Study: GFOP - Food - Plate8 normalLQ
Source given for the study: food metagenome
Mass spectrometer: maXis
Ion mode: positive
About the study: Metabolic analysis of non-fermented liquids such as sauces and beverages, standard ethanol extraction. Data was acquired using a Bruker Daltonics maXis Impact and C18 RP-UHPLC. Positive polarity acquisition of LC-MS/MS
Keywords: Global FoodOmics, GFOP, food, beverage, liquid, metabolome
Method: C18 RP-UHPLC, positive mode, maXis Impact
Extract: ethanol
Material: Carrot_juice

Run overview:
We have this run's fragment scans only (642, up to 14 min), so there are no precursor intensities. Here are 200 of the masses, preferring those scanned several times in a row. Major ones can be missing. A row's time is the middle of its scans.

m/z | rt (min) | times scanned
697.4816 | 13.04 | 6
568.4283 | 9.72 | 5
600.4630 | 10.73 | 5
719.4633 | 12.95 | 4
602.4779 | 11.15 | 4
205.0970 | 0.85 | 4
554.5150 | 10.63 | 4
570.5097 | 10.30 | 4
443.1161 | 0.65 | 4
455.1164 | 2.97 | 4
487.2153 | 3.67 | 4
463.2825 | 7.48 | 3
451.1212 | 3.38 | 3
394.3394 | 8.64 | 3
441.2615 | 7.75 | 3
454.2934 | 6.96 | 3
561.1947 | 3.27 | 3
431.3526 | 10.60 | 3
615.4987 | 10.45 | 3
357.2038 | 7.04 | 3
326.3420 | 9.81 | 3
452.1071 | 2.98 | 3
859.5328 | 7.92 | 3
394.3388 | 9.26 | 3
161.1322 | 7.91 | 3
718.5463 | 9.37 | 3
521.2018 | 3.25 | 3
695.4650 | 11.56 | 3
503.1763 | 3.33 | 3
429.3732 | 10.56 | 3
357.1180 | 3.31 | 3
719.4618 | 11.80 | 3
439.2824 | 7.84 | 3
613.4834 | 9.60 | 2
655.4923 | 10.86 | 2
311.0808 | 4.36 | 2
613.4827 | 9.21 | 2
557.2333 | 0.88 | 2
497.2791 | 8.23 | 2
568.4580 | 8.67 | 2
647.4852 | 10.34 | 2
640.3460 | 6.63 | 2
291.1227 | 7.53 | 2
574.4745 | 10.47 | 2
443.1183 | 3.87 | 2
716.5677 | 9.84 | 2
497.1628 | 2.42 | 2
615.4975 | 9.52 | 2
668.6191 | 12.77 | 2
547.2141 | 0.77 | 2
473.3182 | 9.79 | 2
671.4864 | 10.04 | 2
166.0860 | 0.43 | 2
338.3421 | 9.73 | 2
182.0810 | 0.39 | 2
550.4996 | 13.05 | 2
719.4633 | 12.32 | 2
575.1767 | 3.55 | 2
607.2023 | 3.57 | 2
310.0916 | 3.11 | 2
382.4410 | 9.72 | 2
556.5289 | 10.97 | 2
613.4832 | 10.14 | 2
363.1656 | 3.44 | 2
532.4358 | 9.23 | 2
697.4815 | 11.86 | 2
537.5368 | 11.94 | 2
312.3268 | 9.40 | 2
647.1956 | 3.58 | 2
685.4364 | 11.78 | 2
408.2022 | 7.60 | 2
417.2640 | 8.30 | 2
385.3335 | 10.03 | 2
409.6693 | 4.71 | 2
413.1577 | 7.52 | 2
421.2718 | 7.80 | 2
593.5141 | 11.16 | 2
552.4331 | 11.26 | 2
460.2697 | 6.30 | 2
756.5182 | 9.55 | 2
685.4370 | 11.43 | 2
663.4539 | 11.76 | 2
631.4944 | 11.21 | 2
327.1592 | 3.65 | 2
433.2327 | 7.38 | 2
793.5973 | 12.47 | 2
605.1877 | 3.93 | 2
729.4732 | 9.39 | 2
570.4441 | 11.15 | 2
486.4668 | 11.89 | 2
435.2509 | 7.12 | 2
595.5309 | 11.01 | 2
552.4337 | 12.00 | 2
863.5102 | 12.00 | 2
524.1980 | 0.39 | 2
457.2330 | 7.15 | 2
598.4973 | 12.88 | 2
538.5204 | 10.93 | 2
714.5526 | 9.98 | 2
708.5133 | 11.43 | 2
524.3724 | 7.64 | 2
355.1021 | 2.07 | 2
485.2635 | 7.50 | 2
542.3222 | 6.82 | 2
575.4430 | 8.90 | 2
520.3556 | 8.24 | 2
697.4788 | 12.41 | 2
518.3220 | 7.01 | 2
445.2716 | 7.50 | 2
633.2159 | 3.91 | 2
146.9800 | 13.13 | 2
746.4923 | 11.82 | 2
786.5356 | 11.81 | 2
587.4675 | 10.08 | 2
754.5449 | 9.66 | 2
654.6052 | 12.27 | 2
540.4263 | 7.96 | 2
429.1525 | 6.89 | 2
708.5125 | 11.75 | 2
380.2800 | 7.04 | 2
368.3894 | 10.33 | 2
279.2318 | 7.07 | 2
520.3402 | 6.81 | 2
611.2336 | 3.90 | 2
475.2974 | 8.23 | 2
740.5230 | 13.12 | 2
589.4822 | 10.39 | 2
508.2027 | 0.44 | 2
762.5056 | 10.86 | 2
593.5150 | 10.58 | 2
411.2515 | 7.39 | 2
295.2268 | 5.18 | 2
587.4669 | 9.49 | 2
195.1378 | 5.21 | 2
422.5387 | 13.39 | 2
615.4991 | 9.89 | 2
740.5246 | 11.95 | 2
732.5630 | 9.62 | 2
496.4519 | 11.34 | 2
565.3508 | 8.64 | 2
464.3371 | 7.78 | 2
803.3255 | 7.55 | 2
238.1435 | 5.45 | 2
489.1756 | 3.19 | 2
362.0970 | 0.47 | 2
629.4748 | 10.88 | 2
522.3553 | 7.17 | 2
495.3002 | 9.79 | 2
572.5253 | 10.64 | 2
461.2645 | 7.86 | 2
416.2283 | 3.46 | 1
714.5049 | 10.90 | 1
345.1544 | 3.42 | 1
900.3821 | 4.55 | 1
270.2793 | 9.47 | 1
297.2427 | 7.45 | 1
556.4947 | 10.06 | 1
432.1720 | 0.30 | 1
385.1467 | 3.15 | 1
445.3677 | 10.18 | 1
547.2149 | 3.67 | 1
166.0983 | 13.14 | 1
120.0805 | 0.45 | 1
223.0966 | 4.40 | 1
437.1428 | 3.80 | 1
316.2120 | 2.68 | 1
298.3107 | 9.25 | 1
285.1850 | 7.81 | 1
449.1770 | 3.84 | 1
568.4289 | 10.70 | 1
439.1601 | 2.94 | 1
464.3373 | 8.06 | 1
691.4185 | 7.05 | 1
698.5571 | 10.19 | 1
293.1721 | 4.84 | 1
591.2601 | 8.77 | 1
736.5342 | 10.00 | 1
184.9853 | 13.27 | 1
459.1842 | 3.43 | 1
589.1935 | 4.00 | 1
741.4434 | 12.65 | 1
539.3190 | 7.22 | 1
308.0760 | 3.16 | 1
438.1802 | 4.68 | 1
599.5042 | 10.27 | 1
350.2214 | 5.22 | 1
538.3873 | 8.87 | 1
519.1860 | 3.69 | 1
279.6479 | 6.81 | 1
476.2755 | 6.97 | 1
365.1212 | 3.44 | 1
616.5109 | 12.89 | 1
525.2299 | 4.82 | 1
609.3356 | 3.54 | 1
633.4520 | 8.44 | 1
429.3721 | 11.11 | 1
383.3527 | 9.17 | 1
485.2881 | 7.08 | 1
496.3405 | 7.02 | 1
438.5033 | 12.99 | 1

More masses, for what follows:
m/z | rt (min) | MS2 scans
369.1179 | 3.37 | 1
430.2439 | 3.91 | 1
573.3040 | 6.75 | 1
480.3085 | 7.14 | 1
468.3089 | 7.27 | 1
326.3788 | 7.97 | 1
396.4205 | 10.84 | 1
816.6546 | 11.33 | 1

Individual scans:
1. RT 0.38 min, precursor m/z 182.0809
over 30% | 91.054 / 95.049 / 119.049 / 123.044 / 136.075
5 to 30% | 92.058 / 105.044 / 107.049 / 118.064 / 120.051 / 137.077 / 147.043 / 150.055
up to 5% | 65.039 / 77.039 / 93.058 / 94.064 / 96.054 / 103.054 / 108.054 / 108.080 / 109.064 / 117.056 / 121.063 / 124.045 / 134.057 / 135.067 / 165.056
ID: Level 2: Tyrosine | C9H11NO3 | [M+H]+ | c1cc(CC(N)C(=O)O)ccc1O. Compound class: Organic acids and derivatives > Carboxylic acids and derivatives.
Fragment ions:
- 65.039 = C5H5+
- 77.039 = C6H5+ phenyl
- 91.054 = C7H7+ benzyl/tropylium
- 95.049 = C6H7O+ (*c1ccc(O)cc1)
- 103.054 = C8H7+
- 107.049 = C7H7O+ hydroxybenzyl
- 109.064 = C7H9O+ (*Cc1ccc(O)cc1)
- 118.064 = C8H8N+
- 119.049 = C8H7O+
- 123.044 = C7H7O2+
- 136.075 = C8H10NO+ tyrosine immonium
- 147.043 = C9H7O2+

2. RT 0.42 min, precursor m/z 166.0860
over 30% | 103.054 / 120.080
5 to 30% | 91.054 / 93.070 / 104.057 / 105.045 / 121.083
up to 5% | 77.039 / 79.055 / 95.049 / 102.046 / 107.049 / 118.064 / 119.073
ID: Level 2: Phenylalanine | C9H11NO2 | [M+H]+ | NC(Cc1ccccc1)C(=O)O A positional isomer or stereoisomer could give the same spectrum. (Organic acids and derivatives > Carboxylic acids and derivatives).
Fragment ions:
- 79.055 = C6H7+ (*c1ccccc1)
- 91.054 = C7H7+ benzyl/tropylium
- 93.070 = C7H9+ (*Cc1ccccc1)
- 95.049 = C6H7O+
- 103.054 = C8H7+
- 118.064 = C8H8N+
- 120.080 = C8H10N+ phenylalanine immonium

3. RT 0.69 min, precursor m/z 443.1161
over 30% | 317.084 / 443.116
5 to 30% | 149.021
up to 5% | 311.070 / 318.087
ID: Likely Cc1occc(=O)c1OC1OC(COC2OCC(O)(CO)C2O)C(O)C(O)C1O or a close isomer (C17H24O12, [M+Na]+). Confidence 0.81.
Fragment ions:
- 149.021 = C6H6NaO3+
- 317.084 = C11H18NaO9+
- 443.116 = precursor
Possible structures for C17H24O12 [M+Na]+ (probability):
- Cc1occc(=O)c1OC1OC(COC2OCC(O)(CO)C2O)C(O)C(O)C1O (0.13)
- Cc1occc(=O)c1OC1OC(COC2OCC(O)C(O)C2O)C(O)C(O)C1O (0.12)
- something else (0.75)

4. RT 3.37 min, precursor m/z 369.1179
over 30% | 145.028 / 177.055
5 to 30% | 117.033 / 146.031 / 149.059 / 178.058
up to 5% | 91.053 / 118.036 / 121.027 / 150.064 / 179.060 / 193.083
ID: [M+H]+ of C17H20O9; best candidate, uncertain: 3-O-Feruloylquinic acid, COc1cc(C=CC(=O)OC2CC(O)(C(=O)O)CC(O)C2O)ccc1O. Confidence 0.68. Class: Organooxygen compounds.
Fragment ions:
- 117.033 = C8H5O+
- 145.028 = C9H5O2+
- 149.059 = C9H9O2+
- 177.055 = C10H9O3+
Possible structures for C17H20O9 [M+H]+ (probability):
- 3-O-Feruloylquinic acid, COc1cc(C=CC(=O)OC2CC(O)(C(=O)O)CC(O)C2O)ccc1O (0.68)
- COc1ccc(C=CC(=O)OC2CC(O)(C(=O)O)CC(O)C2O)cc1O (0.08)
- 4-Feruloylquinic acid, COc1cc(C=CC(=O)OC2C(O)CC(O)(C(=O)O)CC2O)ccc1O (0.04)
- something else (0.20)

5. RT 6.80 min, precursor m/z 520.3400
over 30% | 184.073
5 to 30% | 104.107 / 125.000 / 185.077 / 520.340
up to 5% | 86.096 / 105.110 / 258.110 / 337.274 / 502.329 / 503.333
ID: [M+H]+ of LPC 18:2, C26H50NO7P (rule-based lipid annotation). Double-bond position and branching are not determined.
Fragment ions:
- 104.107 = C5H14NO+
- 125.000 = C2H6O4P+
- 184.073 = C5H15NO4P+
- 502.329 = C26H49NO6P+
- 520.340 = precursor

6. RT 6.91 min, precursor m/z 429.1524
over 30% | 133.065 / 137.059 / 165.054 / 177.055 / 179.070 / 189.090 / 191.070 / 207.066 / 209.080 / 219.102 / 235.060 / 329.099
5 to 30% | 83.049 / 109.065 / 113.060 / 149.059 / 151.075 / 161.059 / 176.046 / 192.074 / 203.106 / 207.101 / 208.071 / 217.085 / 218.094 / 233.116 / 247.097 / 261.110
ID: Tentatively CC=C(C)C(=O)OC(c1cc(OC)c2c(c1)OCO2)C(C)OC(=O)C1(C)OC1C or a related isomer (C21H26O8, [M+Na]+). Confidence 0.51. Class: Benzodioxoles.
Fragment ions:
- 83.049 = C5H7O+
- 109.065 = C7H9O+
- 113.060 = C6H9O2+
- 133.065 = C9H9O+
- 137.059 = C8H9O2+
- 149.059 = C9H9O2+
- 151.075 = C9H11O2+
- 161.059 = C10H9O2+
- 165.054 = C9H9O3+
- 176.046 = C10H8O3+•
- 177.055 = C10H9O3+
- 179.070 = C10H11O3+
- 189.090 = C12H13O2+
- 191.070 = C11H11O3+
- 203.106 = C13H15O2+
- 207.101 = C12H15O3+
- 209.080 = C11H13O4+
- 217.085 = C13H13O3+
- 218.094 = C13H14O3+•
- 219.102 = C13H15O3+
- 235.060 = C12H11O5+
- 247.097 = C14H15O4+
- 261.110 = C13H18NaO4+
- 329.099 = C16H18NaO6+
Possible structures for C21H26O8 [M+Na]+ (probability):
- CC=C(C)C(=O)OC(c1cc(OC)c2c(c1)OCO2)C(C)OC(=O)C1(C)OC1C (0.19)
- COc1cc(C(OC(=O)C=C(C)C)C(C)OC(=O)C2(C)OC2C)cc2c1OCO2 (0.14)
- something else (0.67)

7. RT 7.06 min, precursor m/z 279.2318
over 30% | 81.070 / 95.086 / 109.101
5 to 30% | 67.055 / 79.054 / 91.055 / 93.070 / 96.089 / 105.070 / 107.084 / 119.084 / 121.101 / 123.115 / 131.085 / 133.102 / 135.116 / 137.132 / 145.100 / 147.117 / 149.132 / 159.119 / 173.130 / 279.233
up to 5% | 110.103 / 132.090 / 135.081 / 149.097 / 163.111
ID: Probably FA 18:3, C18H30O2, as [M+H]+. Confidence 0.82.
Fragment ions:
- 67.055 = C5H7+
- 79.054 = C6H7+
- 81.070 = C6H9+
- 91.055 = C7H7+
- 93.070 = C7H9+
- 95.086 = C7H11+
- 105.070 = C8H9+
- 107.084 = C8H11+
- 109.101 = C8H13+
- 121.101 = C9H13+
- 131.085 = C10H11+
- 135.081 = C9H11O+
- 135.116 = C10H15+
- 137.132 = C10H17+
- 145.100 = C11H13+
- 147.117 = C11H15+
- 149.132 = C11H17+
- 163.111 = C11H15O+
- 279.233 = precursor

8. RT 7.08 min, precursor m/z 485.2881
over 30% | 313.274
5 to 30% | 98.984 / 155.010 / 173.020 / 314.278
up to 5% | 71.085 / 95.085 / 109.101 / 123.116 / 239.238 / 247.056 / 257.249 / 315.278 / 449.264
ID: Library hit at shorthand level: LPG 16:0 | C22H45O9P | [M+H]+. Belongs to lysophosphatidylglycerol.
Fragment ions:
- 109.101 = C8H13+
- 155.010 = C3H8O5P+
- 173.020 = C3H10O6P+
- 247.056 = C6H16O8P+
- 313.274 = C19H37O3+
- 449.264 = C22H42O7P+

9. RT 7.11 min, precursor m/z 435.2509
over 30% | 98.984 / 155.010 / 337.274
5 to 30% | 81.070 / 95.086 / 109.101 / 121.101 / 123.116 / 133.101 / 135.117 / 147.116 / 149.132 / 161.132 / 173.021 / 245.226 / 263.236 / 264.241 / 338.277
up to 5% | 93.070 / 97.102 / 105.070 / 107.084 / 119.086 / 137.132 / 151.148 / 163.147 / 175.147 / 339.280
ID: Tentatively the lipid LPA 18:2 (C21H39O7P, [M+H]+). Confidence 0.58.
Fragment ions:
- 81.070 = C6H9+
- 95.086 = C7H11+
- 98.984 = H4O4P+
- 109.101 = C8H13+
- 119.086 = C9H11+
- 121.101 = C9H13+
- 123.116 = C9H15+
- 133.101 = C10H13+
- 135.117 = C10H15+
- 137.132 = C10H17+
- 147.116 = C11H15+
- 149.132 = C11H17+
- 155.010 = C3H8O5P+
- 161.132 = C12H17+
- 163.147 = C12H19+
- 173.021 = C3H10O6P+
- 245.226 = C18H29+
- 263.236 = C18H31O+
- 337.274 = C21H37O3+

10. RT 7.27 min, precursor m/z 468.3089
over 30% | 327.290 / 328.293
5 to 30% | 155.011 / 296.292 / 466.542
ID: [M+H]+ of LPE 17:0, C22H46NO7P (rule-based lipid annotation). The spectrum gives chain length, not branching or attachment site.
Fragment ions:
- 155.011 = C3H8O5P+
- 327.290 = C20H39O3+

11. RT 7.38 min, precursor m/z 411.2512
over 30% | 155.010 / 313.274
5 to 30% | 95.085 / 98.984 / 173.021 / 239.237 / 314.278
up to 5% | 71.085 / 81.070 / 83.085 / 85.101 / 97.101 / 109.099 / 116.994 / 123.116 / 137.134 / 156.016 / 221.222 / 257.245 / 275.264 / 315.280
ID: Probably LPA 16:0, C19H39O7P, as [M+H]+. Confidence 0.78.
Fragment ions:
- 85.101 = C6H13+
- 95.085 = C7H11+
- 98.984 = H4O4P+
- 155.010 = C3H8O5P+
- 173.021 = C3H10O6P+
- 239.237 = C16H31O+
- 313.274 = C19H37O3+

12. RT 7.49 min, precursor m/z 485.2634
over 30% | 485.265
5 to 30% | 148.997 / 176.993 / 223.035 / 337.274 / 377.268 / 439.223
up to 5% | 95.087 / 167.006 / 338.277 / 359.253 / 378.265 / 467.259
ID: Tentatively CCCCCC=CCC=CCCCCCCCC(=O)OCC(O)COP(=O)(O)OCC or a related isomer (C23H43O7P, [M+Na]+). Confidence 0.56. Class: Glycerophospholipids.
Fragment ions:
- 148.997 = C2H7NaO4P+
- 223.035 = C5H13NaO6P+
- 337.274 = C21H37O3+
- 377.268 = C23H37O4+
- 439.223 = C21H37NaO6P+
- 485.265 = precursor

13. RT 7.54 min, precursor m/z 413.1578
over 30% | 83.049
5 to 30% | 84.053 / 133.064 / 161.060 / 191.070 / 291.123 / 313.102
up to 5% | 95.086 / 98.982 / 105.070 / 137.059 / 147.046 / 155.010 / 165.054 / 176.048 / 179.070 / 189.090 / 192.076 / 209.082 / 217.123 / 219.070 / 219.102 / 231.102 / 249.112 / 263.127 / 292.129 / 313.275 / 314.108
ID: [M+Na]+ of C21H26O7; best candidate, uncertain: CC=C(C)C(=O)OC(C)C(OC(=O)C(C)=CC)c1cc(OC)c2c(c1)OCO2. Confidence 0.50. Class: Benzodioxoles.
Fragment ions:
- 83.049 = C5H7O+
- 133.064 = C9H9O+
- 161.060 = C10H9O2+
- 191.070 = C11H11O3+
- 291.123 = C16H19O5+
Possible structures for C21H26O7 [M+Na]+ (probability):
- CC=C(C)C(=O)OC(C)C(OC(=O)C(C)=CC)c1cc(OC)c2c(c1)OCO2 (0.50)
- something else (0.50)

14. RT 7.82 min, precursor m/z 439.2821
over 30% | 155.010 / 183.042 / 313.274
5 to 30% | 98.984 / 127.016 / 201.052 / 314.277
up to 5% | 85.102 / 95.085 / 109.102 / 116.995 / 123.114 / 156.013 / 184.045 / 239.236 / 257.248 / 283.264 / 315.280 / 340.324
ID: Tentatively CCCCCCCCCCCCCCCC(=O)OCC(O)COP(=O)(O)OCC or a related isomer (C21H43O7P, [M+H]+). Confidence 0.69. Class: Glycerophospholipids.
Fragment ions:
- 98.984 = H4O4P+
- 127.016 = C2H8O4P+
- 155.010 = C3H8O5P+
- 183.042 = C5H12O5P+
- 201.052 = C5H14O6P+
- 313.274 = C19H37O3+

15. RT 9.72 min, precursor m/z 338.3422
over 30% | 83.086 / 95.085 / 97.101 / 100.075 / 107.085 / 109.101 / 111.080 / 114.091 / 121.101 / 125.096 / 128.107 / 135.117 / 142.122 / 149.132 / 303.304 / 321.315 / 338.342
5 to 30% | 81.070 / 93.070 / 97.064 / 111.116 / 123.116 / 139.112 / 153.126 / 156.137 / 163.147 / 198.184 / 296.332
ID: [M+H]+ of FA 22:1 amide, C22H43NO; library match, given at the level the spectrum supports. Double-bond position and branching are not determined. (fatty acid amide).
Fragment ions:
- 81.070 = C6H9+
- 83.086 = C6H11+
- 93.070 = C7H9+
- 95.085 = C7H11+
- 97.064 = C6H9O+
- 97.101 = C7H13+
- 100.075 = C5H10NO+
- 107.085 = C8H11+
- 109.101 = C8H13+
- 111.080 = C7H11O+
- 111.116 = C8H15+
- 114.091 = C6H12NO+
- 121.101 = C9H13+
- 123.116 = C9H15+
- 125.096 = C8H13O+
- 128.107 = C7H14NO+
- 135.117 = C10H15+
- 139.112 = C9H15O+
- 142.122 = C8H16NO+
- 149.132 = C11H17+
- 156.137 = C9H18NO+
- 163.147 = C12H19+
- 198.184 = C12H24NO+
- 303.304 = C22H39+
- 321.315 = C22H41O+
- 338.342 = precursor

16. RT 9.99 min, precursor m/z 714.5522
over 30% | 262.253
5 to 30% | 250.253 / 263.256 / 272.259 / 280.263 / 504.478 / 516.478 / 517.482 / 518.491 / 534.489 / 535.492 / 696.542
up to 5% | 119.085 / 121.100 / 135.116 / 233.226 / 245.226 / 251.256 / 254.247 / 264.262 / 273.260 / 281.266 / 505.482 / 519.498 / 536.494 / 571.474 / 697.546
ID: Tentatively the lipid HexCer 34:2;O3 (C40H75NO9, [M+H]+). Confidence 0.53.
Fragment ions:
- 245.226 = C18H29+
- 250.253 = C17H32N+
- 262.253 = C18H32N+
- 272.259 = C16H34NO2+
- 280.263 = C18H34NO+
- 504.478 = C33H62NO2+
- 516.478 = C34H62NO2+
- 518.491 = C34H64NO2+
- 534.489 = C34H64NO3+
- 696.542 = C40H74NO8+

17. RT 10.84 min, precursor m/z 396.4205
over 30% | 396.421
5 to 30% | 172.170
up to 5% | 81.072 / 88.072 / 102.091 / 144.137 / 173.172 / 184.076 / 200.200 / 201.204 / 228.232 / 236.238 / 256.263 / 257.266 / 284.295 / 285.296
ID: Tentatively N-octyloctadecanamide, CCCCCCCCCCCCCCCCCC(=O)NCCCCCCCC or a related isomer (C26H53NO, [M+H]+). Confidence 0.52. Class: Fatty Acyls.
Fragment ions:
- 102.091 = C5H12NO+
- 172.170 = C10H22NO+
- 200.200 = C12H26NO+
- 228.232 = C14H30NO+
- 256.263 = C16H34NO+
- 284.295 = C18H38NO+
- 396.421 = precursor
Possible structures for C26H53NO [M+H]+ (probability):
- N-octyloctadecanamide, CCCCCCCCCCCCCCCCCC(=O)NCCCCCCCC (0.13)
- N-hexadecyldecanamide, CCCCCCCCCCCCCCCCNC(=O)CCCCCCCCC (0.12)
- 16-methyl-N-octylheptadecanamide, CCCCCCCCNC(=O)CCCCCCCCCCCCCCC(C)C (0.07)
- N,N-dioctyldecanamide, CCCCCCCCCC(=O)N(CCCCCCCC)CCCCCCCC (0.04)
- something else (0.64)

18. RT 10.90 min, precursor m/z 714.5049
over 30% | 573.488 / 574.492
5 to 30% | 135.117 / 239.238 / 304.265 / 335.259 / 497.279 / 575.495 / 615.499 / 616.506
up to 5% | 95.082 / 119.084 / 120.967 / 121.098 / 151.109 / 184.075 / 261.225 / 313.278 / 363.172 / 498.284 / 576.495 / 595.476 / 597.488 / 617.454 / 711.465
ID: Lipid: PE 34:3 (C39H72NO8P, [M+H]+). Sum composition; the individual chains are not resolved.
Fragment ions:
- 135.117 = C10H15+
- 363.172 = C20H28O4P+
- 573.488 = C37H65O4+
- 615.499 = C39H67O5+
- 616.506 = C35H71NO5P+
- 617.454 = C34H66O7P+

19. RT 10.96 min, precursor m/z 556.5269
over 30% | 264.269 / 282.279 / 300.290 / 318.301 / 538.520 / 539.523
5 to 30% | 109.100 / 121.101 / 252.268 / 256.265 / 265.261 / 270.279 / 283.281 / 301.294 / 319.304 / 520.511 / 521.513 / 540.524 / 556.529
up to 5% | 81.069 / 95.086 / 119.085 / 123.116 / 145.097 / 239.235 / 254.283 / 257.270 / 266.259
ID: Probably Cer 34:0;O3, C34H69NO4, as [M+H]+. Confidence 0.80.
Fragment ions:
- 81.069 = C6H9+
- 109.100 = C8H13+
- 121.101 = C9H13+
- 252.268 = C17H34N+
- 270.279 = C17H36NO+
- 282.279 = C18H36NO+
- 300.290 = C18H38NO2+
- 318.301 = C18H40NO3+
- 538.520 = C34H68NO3+
- 556.529 = precursor

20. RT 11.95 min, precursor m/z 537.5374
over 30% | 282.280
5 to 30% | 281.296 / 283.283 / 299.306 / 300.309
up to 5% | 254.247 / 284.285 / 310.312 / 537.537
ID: Tentatively N-[2-(hexadecanoylamino)ethyl]hexadecanamide, CCCCCCCCCCCCCCCC(=O)NCCNC(=O)CCCCCCCCCCCCCCC or a related isomer (C34H68N2O2, [M+H]+). Confidence 0.68. Class: Fatty Acyls.
Fragment ions:
- 281.296 = C18H37N2+
- 282.280 = C18H36NO+
- 299.306 = C18H39N2O+
- 537.537 = precursor

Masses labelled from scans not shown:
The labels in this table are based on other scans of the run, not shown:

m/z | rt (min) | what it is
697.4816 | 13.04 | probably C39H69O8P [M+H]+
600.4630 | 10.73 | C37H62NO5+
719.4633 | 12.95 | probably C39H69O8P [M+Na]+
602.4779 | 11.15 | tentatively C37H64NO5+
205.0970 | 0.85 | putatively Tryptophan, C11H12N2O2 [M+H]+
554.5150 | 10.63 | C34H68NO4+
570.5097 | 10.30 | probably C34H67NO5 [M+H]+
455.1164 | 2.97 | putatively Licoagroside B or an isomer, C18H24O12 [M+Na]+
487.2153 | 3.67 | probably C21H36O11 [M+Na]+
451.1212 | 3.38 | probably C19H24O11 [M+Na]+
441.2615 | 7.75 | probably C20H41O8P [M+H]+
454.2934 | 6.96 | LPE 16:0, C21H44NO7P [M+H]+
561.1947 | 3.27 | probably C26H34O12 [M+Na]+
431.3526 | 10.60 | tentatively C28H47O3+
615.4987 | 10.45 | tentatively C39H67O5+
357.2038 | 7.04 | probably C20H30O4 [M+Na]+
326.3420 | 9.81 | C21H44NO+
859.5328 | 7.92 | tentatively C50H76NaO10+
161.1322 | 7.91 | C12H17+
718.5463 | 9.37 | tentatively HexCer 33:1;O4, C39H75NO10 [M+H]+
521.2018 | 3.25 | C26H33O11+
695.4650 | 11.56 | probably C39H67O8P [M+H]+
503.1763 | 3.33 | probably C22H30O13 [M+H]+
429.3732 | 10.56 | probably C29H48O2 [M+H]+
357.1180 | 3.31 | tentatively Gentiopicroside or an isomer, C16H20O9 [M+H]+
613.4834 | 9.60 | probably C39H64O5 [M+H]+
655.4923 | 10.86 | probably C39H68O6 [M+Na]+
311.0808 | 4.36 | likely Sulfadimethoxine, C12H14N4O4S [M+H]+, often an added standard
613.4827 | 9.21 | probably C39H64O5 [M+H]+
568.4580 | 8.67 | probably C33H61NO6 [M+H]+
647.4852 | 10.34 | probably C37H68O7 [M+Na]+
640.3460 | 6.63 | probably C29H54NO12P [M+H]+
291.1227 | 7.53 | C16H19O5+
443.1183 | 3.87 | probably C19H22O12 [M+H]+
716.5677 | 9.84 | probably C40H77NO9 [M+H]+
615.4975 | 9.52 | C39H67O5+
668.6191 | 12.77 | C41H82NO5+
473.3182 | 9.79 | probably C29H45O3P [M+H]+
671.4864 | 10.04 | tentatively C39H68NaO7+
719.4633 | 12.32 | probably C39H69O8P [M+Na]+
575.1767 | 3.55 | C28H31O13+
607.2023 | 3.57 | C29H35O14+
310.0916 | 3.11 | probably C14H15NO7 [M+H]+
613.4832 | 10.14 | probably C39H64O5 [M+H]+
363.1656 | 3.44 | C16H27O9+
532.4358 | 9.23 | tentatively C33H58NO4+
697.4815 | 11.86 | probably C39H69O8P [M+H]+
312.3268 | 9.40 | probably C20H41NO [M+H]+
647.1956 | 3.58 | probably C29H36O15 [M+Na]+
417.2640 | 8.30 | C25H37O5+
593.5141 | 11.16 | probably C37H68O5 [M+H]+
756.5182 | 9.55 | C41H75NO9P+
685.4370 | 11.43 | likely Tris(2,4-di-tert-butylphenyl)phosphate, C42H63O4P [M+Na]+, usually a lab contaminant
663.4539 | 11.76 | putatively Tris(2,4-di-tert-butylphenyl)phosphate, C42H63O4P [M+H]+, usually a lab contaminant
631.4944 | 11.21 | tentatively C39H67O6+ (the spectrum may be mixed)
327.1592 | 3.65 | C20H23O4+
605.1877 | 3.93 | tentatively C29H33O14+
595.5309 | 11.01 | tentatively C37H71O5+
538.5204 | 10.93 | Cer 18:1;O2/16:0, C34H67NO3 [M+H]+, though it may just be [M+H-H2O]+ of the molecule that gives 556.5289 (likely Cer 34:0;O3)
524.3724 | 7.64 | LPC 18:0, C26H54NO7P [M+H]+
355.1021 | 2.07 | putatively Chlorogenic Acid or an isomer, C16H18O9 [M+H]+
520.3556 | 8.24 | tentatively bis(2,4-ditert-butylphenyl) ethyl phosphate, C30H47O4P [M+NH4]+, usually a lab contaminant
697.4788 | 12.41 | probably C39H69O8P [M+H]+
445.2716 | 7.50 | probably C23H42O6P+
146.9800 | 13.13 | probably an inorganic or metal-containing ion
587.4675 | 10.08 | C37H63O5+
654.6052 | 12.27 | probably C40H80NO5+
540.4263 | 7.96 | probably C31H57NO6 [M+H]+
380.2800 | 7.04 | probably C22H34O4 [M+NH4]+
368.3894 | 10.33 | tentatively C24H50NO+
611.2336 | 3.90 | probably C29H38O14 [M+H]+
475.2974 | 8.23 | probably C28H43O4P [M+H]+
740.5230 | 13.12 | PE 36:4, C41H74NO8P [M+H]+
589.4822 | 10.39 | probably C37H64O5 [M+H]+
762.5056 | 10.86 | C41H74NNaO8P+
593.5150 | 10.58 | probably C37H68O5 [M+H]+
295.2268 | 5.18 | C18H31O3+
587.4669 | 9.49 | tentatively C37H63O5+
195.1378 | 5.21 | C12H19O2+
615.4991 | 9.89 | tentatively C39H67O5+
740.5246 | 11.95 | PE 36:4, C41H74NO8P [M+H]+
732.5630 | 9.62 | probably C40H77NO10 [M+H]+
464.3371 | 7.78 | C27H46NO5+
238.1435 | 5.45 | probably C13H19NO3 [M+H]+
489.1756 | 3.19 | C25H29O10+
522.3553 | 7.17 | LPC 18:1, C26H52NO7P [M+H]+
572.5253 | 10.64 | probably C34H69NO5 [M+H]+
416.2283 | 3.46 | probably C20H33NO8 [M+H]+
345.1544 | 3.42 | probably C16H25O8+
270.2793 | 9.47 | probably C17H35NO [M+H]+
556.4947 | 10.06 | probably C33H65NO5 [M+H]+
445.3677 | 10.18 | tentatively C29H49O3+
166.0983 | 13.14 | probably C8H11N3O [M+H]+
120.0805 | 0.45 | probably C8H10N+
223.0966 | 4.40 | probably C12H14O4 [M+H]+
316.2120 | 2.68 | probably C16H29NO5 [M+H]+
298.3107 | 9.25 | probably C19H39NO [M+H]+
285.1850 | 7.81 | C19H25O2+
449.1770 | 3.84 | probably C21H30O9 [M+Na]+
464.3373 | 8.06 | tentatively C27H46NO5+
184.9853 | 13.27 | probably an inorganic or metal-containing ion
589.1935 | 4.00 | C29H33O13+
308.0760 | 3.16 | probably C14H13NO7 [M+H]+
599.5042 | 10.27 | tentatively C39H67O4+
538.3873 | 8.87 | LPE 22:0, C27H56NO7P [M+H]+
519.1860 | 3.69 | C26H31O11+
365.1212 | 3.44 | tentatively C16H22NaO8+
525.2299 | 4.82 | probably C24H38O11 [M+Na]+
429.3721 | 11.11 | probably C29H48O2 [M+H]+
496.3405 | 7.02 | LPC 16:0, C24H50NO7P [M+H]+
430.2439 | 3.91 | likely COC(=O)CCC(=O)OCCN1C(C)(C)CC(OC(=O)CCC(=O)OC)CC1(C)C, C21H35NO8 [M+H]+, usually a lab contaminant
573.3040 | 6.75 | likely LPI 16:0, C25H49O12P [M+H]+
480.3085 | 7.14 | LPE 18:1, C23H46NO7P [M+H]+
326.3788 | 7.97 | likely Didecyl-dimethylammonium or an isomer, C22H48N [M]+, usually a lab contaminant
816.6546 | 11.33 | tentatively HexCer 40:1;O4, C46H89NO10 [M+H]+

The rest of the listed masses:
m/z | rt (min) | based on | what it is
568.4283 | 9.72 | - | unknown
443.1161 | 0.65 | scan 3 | likely Cc1occc(=O)c1OC1OC(COC2OCC(O)(CO)C2O)C(O)C(O)C1O or an isomer, C17H24O12 [M+Na]+
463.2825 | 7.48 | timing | probably [M+H]+ of the molecule that gives 485.2635 (tentatively CCCCCC=CCC=CCCCCCCCC(=O)OCC(O)COP(=O)(O)OCC or an isomer)
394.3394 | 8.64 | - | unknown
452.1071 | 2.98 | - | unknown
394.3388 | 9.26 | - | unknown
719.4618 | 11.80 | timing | probably [M+Na]+ of the molecule that gives 697.4815 (C39H69O8P)
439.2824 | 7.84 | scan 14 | tentatively CCCCCCCCCCCCCCCC(=O)OCC(O)COP(=O)(O)OCC or an isomer, C21H43O7P [M+H]+
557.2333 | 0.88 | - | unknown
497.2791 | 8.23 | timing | probably [M+Na]+ of the molecule that gives 475.2974 (C28H43O4P)
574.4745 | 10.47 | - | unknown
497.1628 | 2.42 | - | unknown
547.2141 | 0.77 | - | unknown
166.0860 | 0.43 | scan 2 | putatively Phenylalanine, C9H11NO2 [M+H]+
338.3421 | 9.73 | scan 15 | putatively FA 22:1 amide, C22H43NO [M+H]+, usually a lab contaminant
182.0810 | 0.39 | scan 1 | putatively Tyrosine, C9H11NO3 [M+H]+
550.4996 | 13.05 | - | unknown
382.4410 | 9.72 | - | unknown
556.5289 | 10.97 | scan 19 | likely Cer 34:0;O3, C34H69NO4 [M+H]+
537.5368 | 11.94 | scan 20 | tentatively N-[2-(hexadecanoylamino)ethyl]hexadecanamide or an isomer, C34H68N2O2 [M+H]+, usually a lab contaminant
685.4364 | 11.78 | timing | probably [M+Na]+ of the molecule that gives 663.4539 (putatively Tris(2,4-di-tert-butylphenyl)phosphate), usually a lab contaminant
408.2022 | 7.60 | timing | probably [M+NH4]+ of the molecule that gives 413.1577 (C21H26O7)
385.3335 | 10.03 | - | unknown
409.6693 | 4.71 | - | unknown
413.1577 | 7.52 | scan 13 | tentatively CC=C(C)C(=O)OC(C)C(OC(=O)C(C)=CC)c1cc(OC)c2c(c1)OCO2, C21H26O7 [M+Na]+
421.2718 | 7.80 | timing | probably [M+H-H2O]+ of the molecule that gives 439.2824 (tentatively CCCCCCCCCCCCCCCC(=O)OCC(O)COP(=O)(O)OCC or an isomer)
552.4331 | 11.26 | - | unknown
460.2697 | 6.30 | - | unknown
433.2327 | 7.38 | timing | probably [M+Na]+ of the molecule that gives 411.2515 (likely LPA 16:0)
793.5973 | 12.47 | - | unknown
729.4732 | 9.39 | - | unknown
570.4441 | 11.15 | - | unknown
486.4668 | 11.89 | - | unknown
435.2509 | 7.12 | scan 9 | tentatively LPA 18:2, C21H39O7P [M+H]+
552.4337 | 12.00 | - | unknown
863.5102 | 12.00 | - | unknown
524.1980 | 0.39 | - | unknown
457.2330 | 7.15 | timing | probably [M+Na]+ of the molecule that gives 435.2509 (tentatively LPA 18:2)
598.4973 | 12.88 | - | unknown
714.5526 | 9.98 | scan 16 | tentatively HexCer 34:2;O3, C40H75NO9 [M+H]+
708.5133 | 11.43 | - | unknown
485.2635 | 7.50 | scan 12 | tentatively CCCCCC=CCC=CCCCCCCCC(=O)OCC(O)COP(=O)(O)OCC or an isomer, C23H43O7P [M+Na]+
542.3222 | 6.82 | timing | probably [M+Na]+ of the molecule that gives 520.3402 (LPC 18:2)
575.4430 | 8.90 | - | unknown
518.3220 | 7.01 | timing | probably [M+Na]+ of the molecule that gives 496.3405 (LPC 16:0)
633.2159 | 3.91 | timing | probably [M+Na]+ of the molecule that gives 611.2336 (C29H38O14)
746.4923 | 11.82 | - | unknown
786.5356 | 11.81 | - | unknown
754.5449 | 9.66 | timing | probably [M+Na]+ of the molecule that gives 732.5630 (C40H77NO10)
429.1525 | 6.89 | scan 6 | tentatively CC=C(C)C(=O)OC(c1cc(OC)c2c(c1)OCO2)C(C)OC(=O)C1(C)OC1C or an isomer, C21H26O8 [M+Na]+
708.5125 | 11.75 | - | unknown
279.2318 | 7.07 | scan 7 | likely FA 18:3, C18H30O2 [M+H]+
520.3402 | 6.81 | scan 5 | LPC 18:2, C26H50NO7P [M+H]+
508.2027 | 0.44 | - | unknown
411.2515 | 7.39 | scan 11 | likely LPA 16:0, C19H39O7P [M+H]+
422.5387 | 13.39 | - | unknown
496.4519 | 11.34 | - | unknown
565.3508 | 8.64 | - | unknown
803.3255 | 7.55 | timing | probably [2M+Na]+ of the molecule that gives 413.1577 (C21H26O7)
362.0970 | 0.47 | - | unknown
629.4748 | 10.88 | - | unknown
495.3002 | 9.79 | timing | probably [M+Na]+ of the molecule that gives 473.3182 (C29H45O3P)
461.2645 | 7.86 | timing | probably [M+Na]+ of the molecule that gives 439.2824 (tentatively CCCCCCCCCCCCCCCC(=O)OCC(O)COP(=O)(O)OCC or an isomer)
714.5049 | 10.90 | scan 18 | PE 34:3, C39H72NO8P [M+H]+
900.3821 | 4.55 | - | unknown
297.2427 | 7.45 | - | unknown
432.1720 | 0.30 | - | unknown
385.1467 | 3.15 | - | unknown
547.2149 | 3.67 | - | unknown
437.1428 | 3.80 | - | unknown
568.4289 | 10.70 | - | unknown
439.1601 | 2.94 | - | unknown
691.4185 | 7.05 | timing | probably [2M+Na]+ of the molecule that gives 357.2038 (C20H30O4)
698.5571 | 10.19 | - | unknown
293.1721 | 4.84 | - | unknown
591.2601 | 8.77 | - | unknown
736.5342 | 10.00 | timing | probably [M+Na]+ of the molecule that gives 714.5526 (tentatively HexCer 34:2;O3)
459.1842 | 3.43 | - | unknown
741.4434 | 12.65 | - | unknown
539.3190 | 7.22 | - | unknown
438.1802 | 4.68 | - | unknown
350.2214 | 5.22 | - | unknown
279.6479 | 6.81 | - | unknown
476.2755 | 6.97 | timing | probably [M+Na]+ of the molecule that gives 454.2934 (LPE 16:0)
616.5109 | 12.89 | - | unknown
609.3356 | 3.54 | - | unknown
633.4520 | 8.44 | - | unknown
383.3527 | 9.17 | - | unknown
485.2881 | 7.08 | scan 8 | putatively LPG 16:0, C22H45O9P [M+H]+
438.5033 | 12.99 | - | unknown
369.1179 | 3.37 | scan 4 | tentatively 3-O-Feruloylquinic acid, C17H20O9 [M+H]+
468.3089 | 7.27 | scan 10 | LPE 17:0, C22H46NO7P [M+H]+
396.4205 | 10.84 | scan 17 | tentatively N-octyloctadecanamide or an isomer, C26H53NO [M+H]+, usually a lab contaminant

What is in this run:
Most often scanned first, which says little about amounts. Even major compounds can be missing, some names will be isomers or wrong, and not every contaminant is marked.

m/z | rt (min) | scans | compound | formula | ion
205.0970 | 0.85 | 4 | putatively Tryptophan | C11H12N2O2 | [M+H]+
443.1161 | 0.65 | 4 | likely Cc1occc(=O)c1OC1OC(COC2OCC(O)(CO)C2O)C(O)C(O)C1O or an isomer | C17H24O12 | [M+Na]+
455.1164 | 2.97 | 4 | putatively Licoagroside B or an isomer | C18H24O12 | [M+Na]+
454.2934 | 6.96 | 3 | LPE 16:0 | C21H44NO7P | [M+H]+
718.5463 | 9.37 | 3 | tentatively HexCer 33:1;O4 | C39H75NO10 | [M+H]+
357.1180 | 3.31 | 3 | tentatively Gentiopicroside or an isomer | C16H20O9 | [M+H]+
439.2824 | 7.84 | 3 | tentatively CCCCCCCCCCCCCCCC(=O)OCC(O)COP(=O)(O)OCC or an isomer | C21H43O7P | [M+H]+
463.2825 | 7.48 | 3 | tentatively CCCCCC=CCC=CCCCCCCCC(=O)OCC(O)COP(=O)(O)OCC or an isomer | C23H43O7P | probably [M+H]+
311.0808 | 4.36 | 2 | likely Sulfadimethoxine, often an added standard | C12H14N4O4S | [M+H]+
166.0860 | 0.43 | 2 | putatively Phenylalanine | C9H11NO2 | [M+H]+
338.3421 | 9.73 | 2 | putatively FA 22:1 amide, usually a lab contaminant | C22H43NO | [M+H]+
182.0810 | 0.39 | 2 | putatively Tyrosine | C9H11NO3 | [M+H]+
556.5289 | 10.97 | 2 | likely Cer 34:0;O3 | C34H69NO4 | [M+H]+
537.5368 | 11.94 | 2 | tentatively N-[2-(hexadecanoylamino)ethyl]hexadecanamide or an isomer, usually a lab contaminant | C34H68N2O2 | [M+H]+
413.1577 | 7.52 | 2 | tentatively CC=C(C)C(=O)OC(C)C(OC(=O)C(C)=CC)c1cc(OC)c2c(c1)OCO2 | C21H26O7 | [M+Na]+
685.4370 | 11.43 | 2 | likely Tris(2,4-di-tert-butylphenyl)phosphate, usually a lab contaminant | C42H63O4P | [M+Na]+
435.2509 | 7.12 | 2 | tentatively LPA 18:2 | C21H39O7P | [M+H]+
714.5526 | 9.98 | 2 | tentatively HexCer 34:2;O3 | C40H75NO9 | [M+H]+
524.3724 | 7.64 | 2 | LPC 18:0 | C26H54NO7P | [M+H]+
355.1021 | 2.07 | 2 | putatively Chlorogenic Acid or an isomer | C16H18O9 | [M+H]+
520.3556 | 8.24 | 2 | tentatively bis(2,4-ditert-butylphenyl) ethyl phosphate, usually a lab contaminant | C30H47O4P | [M+NH4]+
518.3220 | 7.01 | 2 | LPC 16:0 | C24H50NO7P | probably [M+Na]+
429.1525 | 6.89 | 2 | tentatively CC=C(C)C(=O)OC(c1cc(OC)c2c(c1)OCO2)C(C)OC(=O)C1(C)OC1C or an isomer | C21H26O8 | [M+Na]+
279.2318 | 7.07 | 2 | likely FA 18:3 | C18H30O2 | [M+H]+
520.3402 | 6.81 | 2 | LPC 18:2 | C26H50NO7P | [M+H]+
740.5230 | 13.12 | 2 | PE 36:4 | C41H74NO8P | [M+H]+
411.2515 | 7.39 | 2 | likely LPA 16:0 | C19H39O7P | [M+H]+
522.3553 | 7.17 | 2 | LPC 18:1 | C26H52NO7P | [M+H]+
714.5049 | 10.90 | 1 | PE 34:3 | C39H72NO8P | [M+H]+
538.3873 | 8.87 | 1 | LPE 22:0 | C27H56NO7P | [M+H]+
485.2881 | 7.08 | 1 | putatively LPG 16:0 | C22H45O9P | [M+H]+
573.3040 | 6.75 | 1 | likely LPI 16:0 | C25H49O12P | [M+H]+
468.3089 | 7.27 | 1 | LPE 17:0 | C22H46NO7P | [M+H]+
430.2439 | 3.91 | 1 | likely COC(=O)CCC(=O)OCCN1C(C)(C)CC(OC(=O)CCC(=O)OC)CC1(C)C, usually a lab contaminant | C21H35NO8 | [M+H]+
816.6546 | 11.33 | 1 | tentatively HexCer 40:1;O4 | C46H89NO10 | [M+H]+
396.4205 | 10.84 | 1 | tentatively N-octyloctadecanamide or an isomer, usually a lab contaminant | C26H53NO | [M+H]+
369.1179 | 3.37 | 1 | tentatively 3-O-Feruloylquinic acid | C17H20O9 | [M+H]+
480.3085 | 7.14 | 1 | LPE 18:1 | C23H46NO7P | [M+H]+
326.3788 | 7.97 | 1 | likely Didecyl-dimethylammonium or an isomer, usually a lab contaminant | C22H48N | [M]+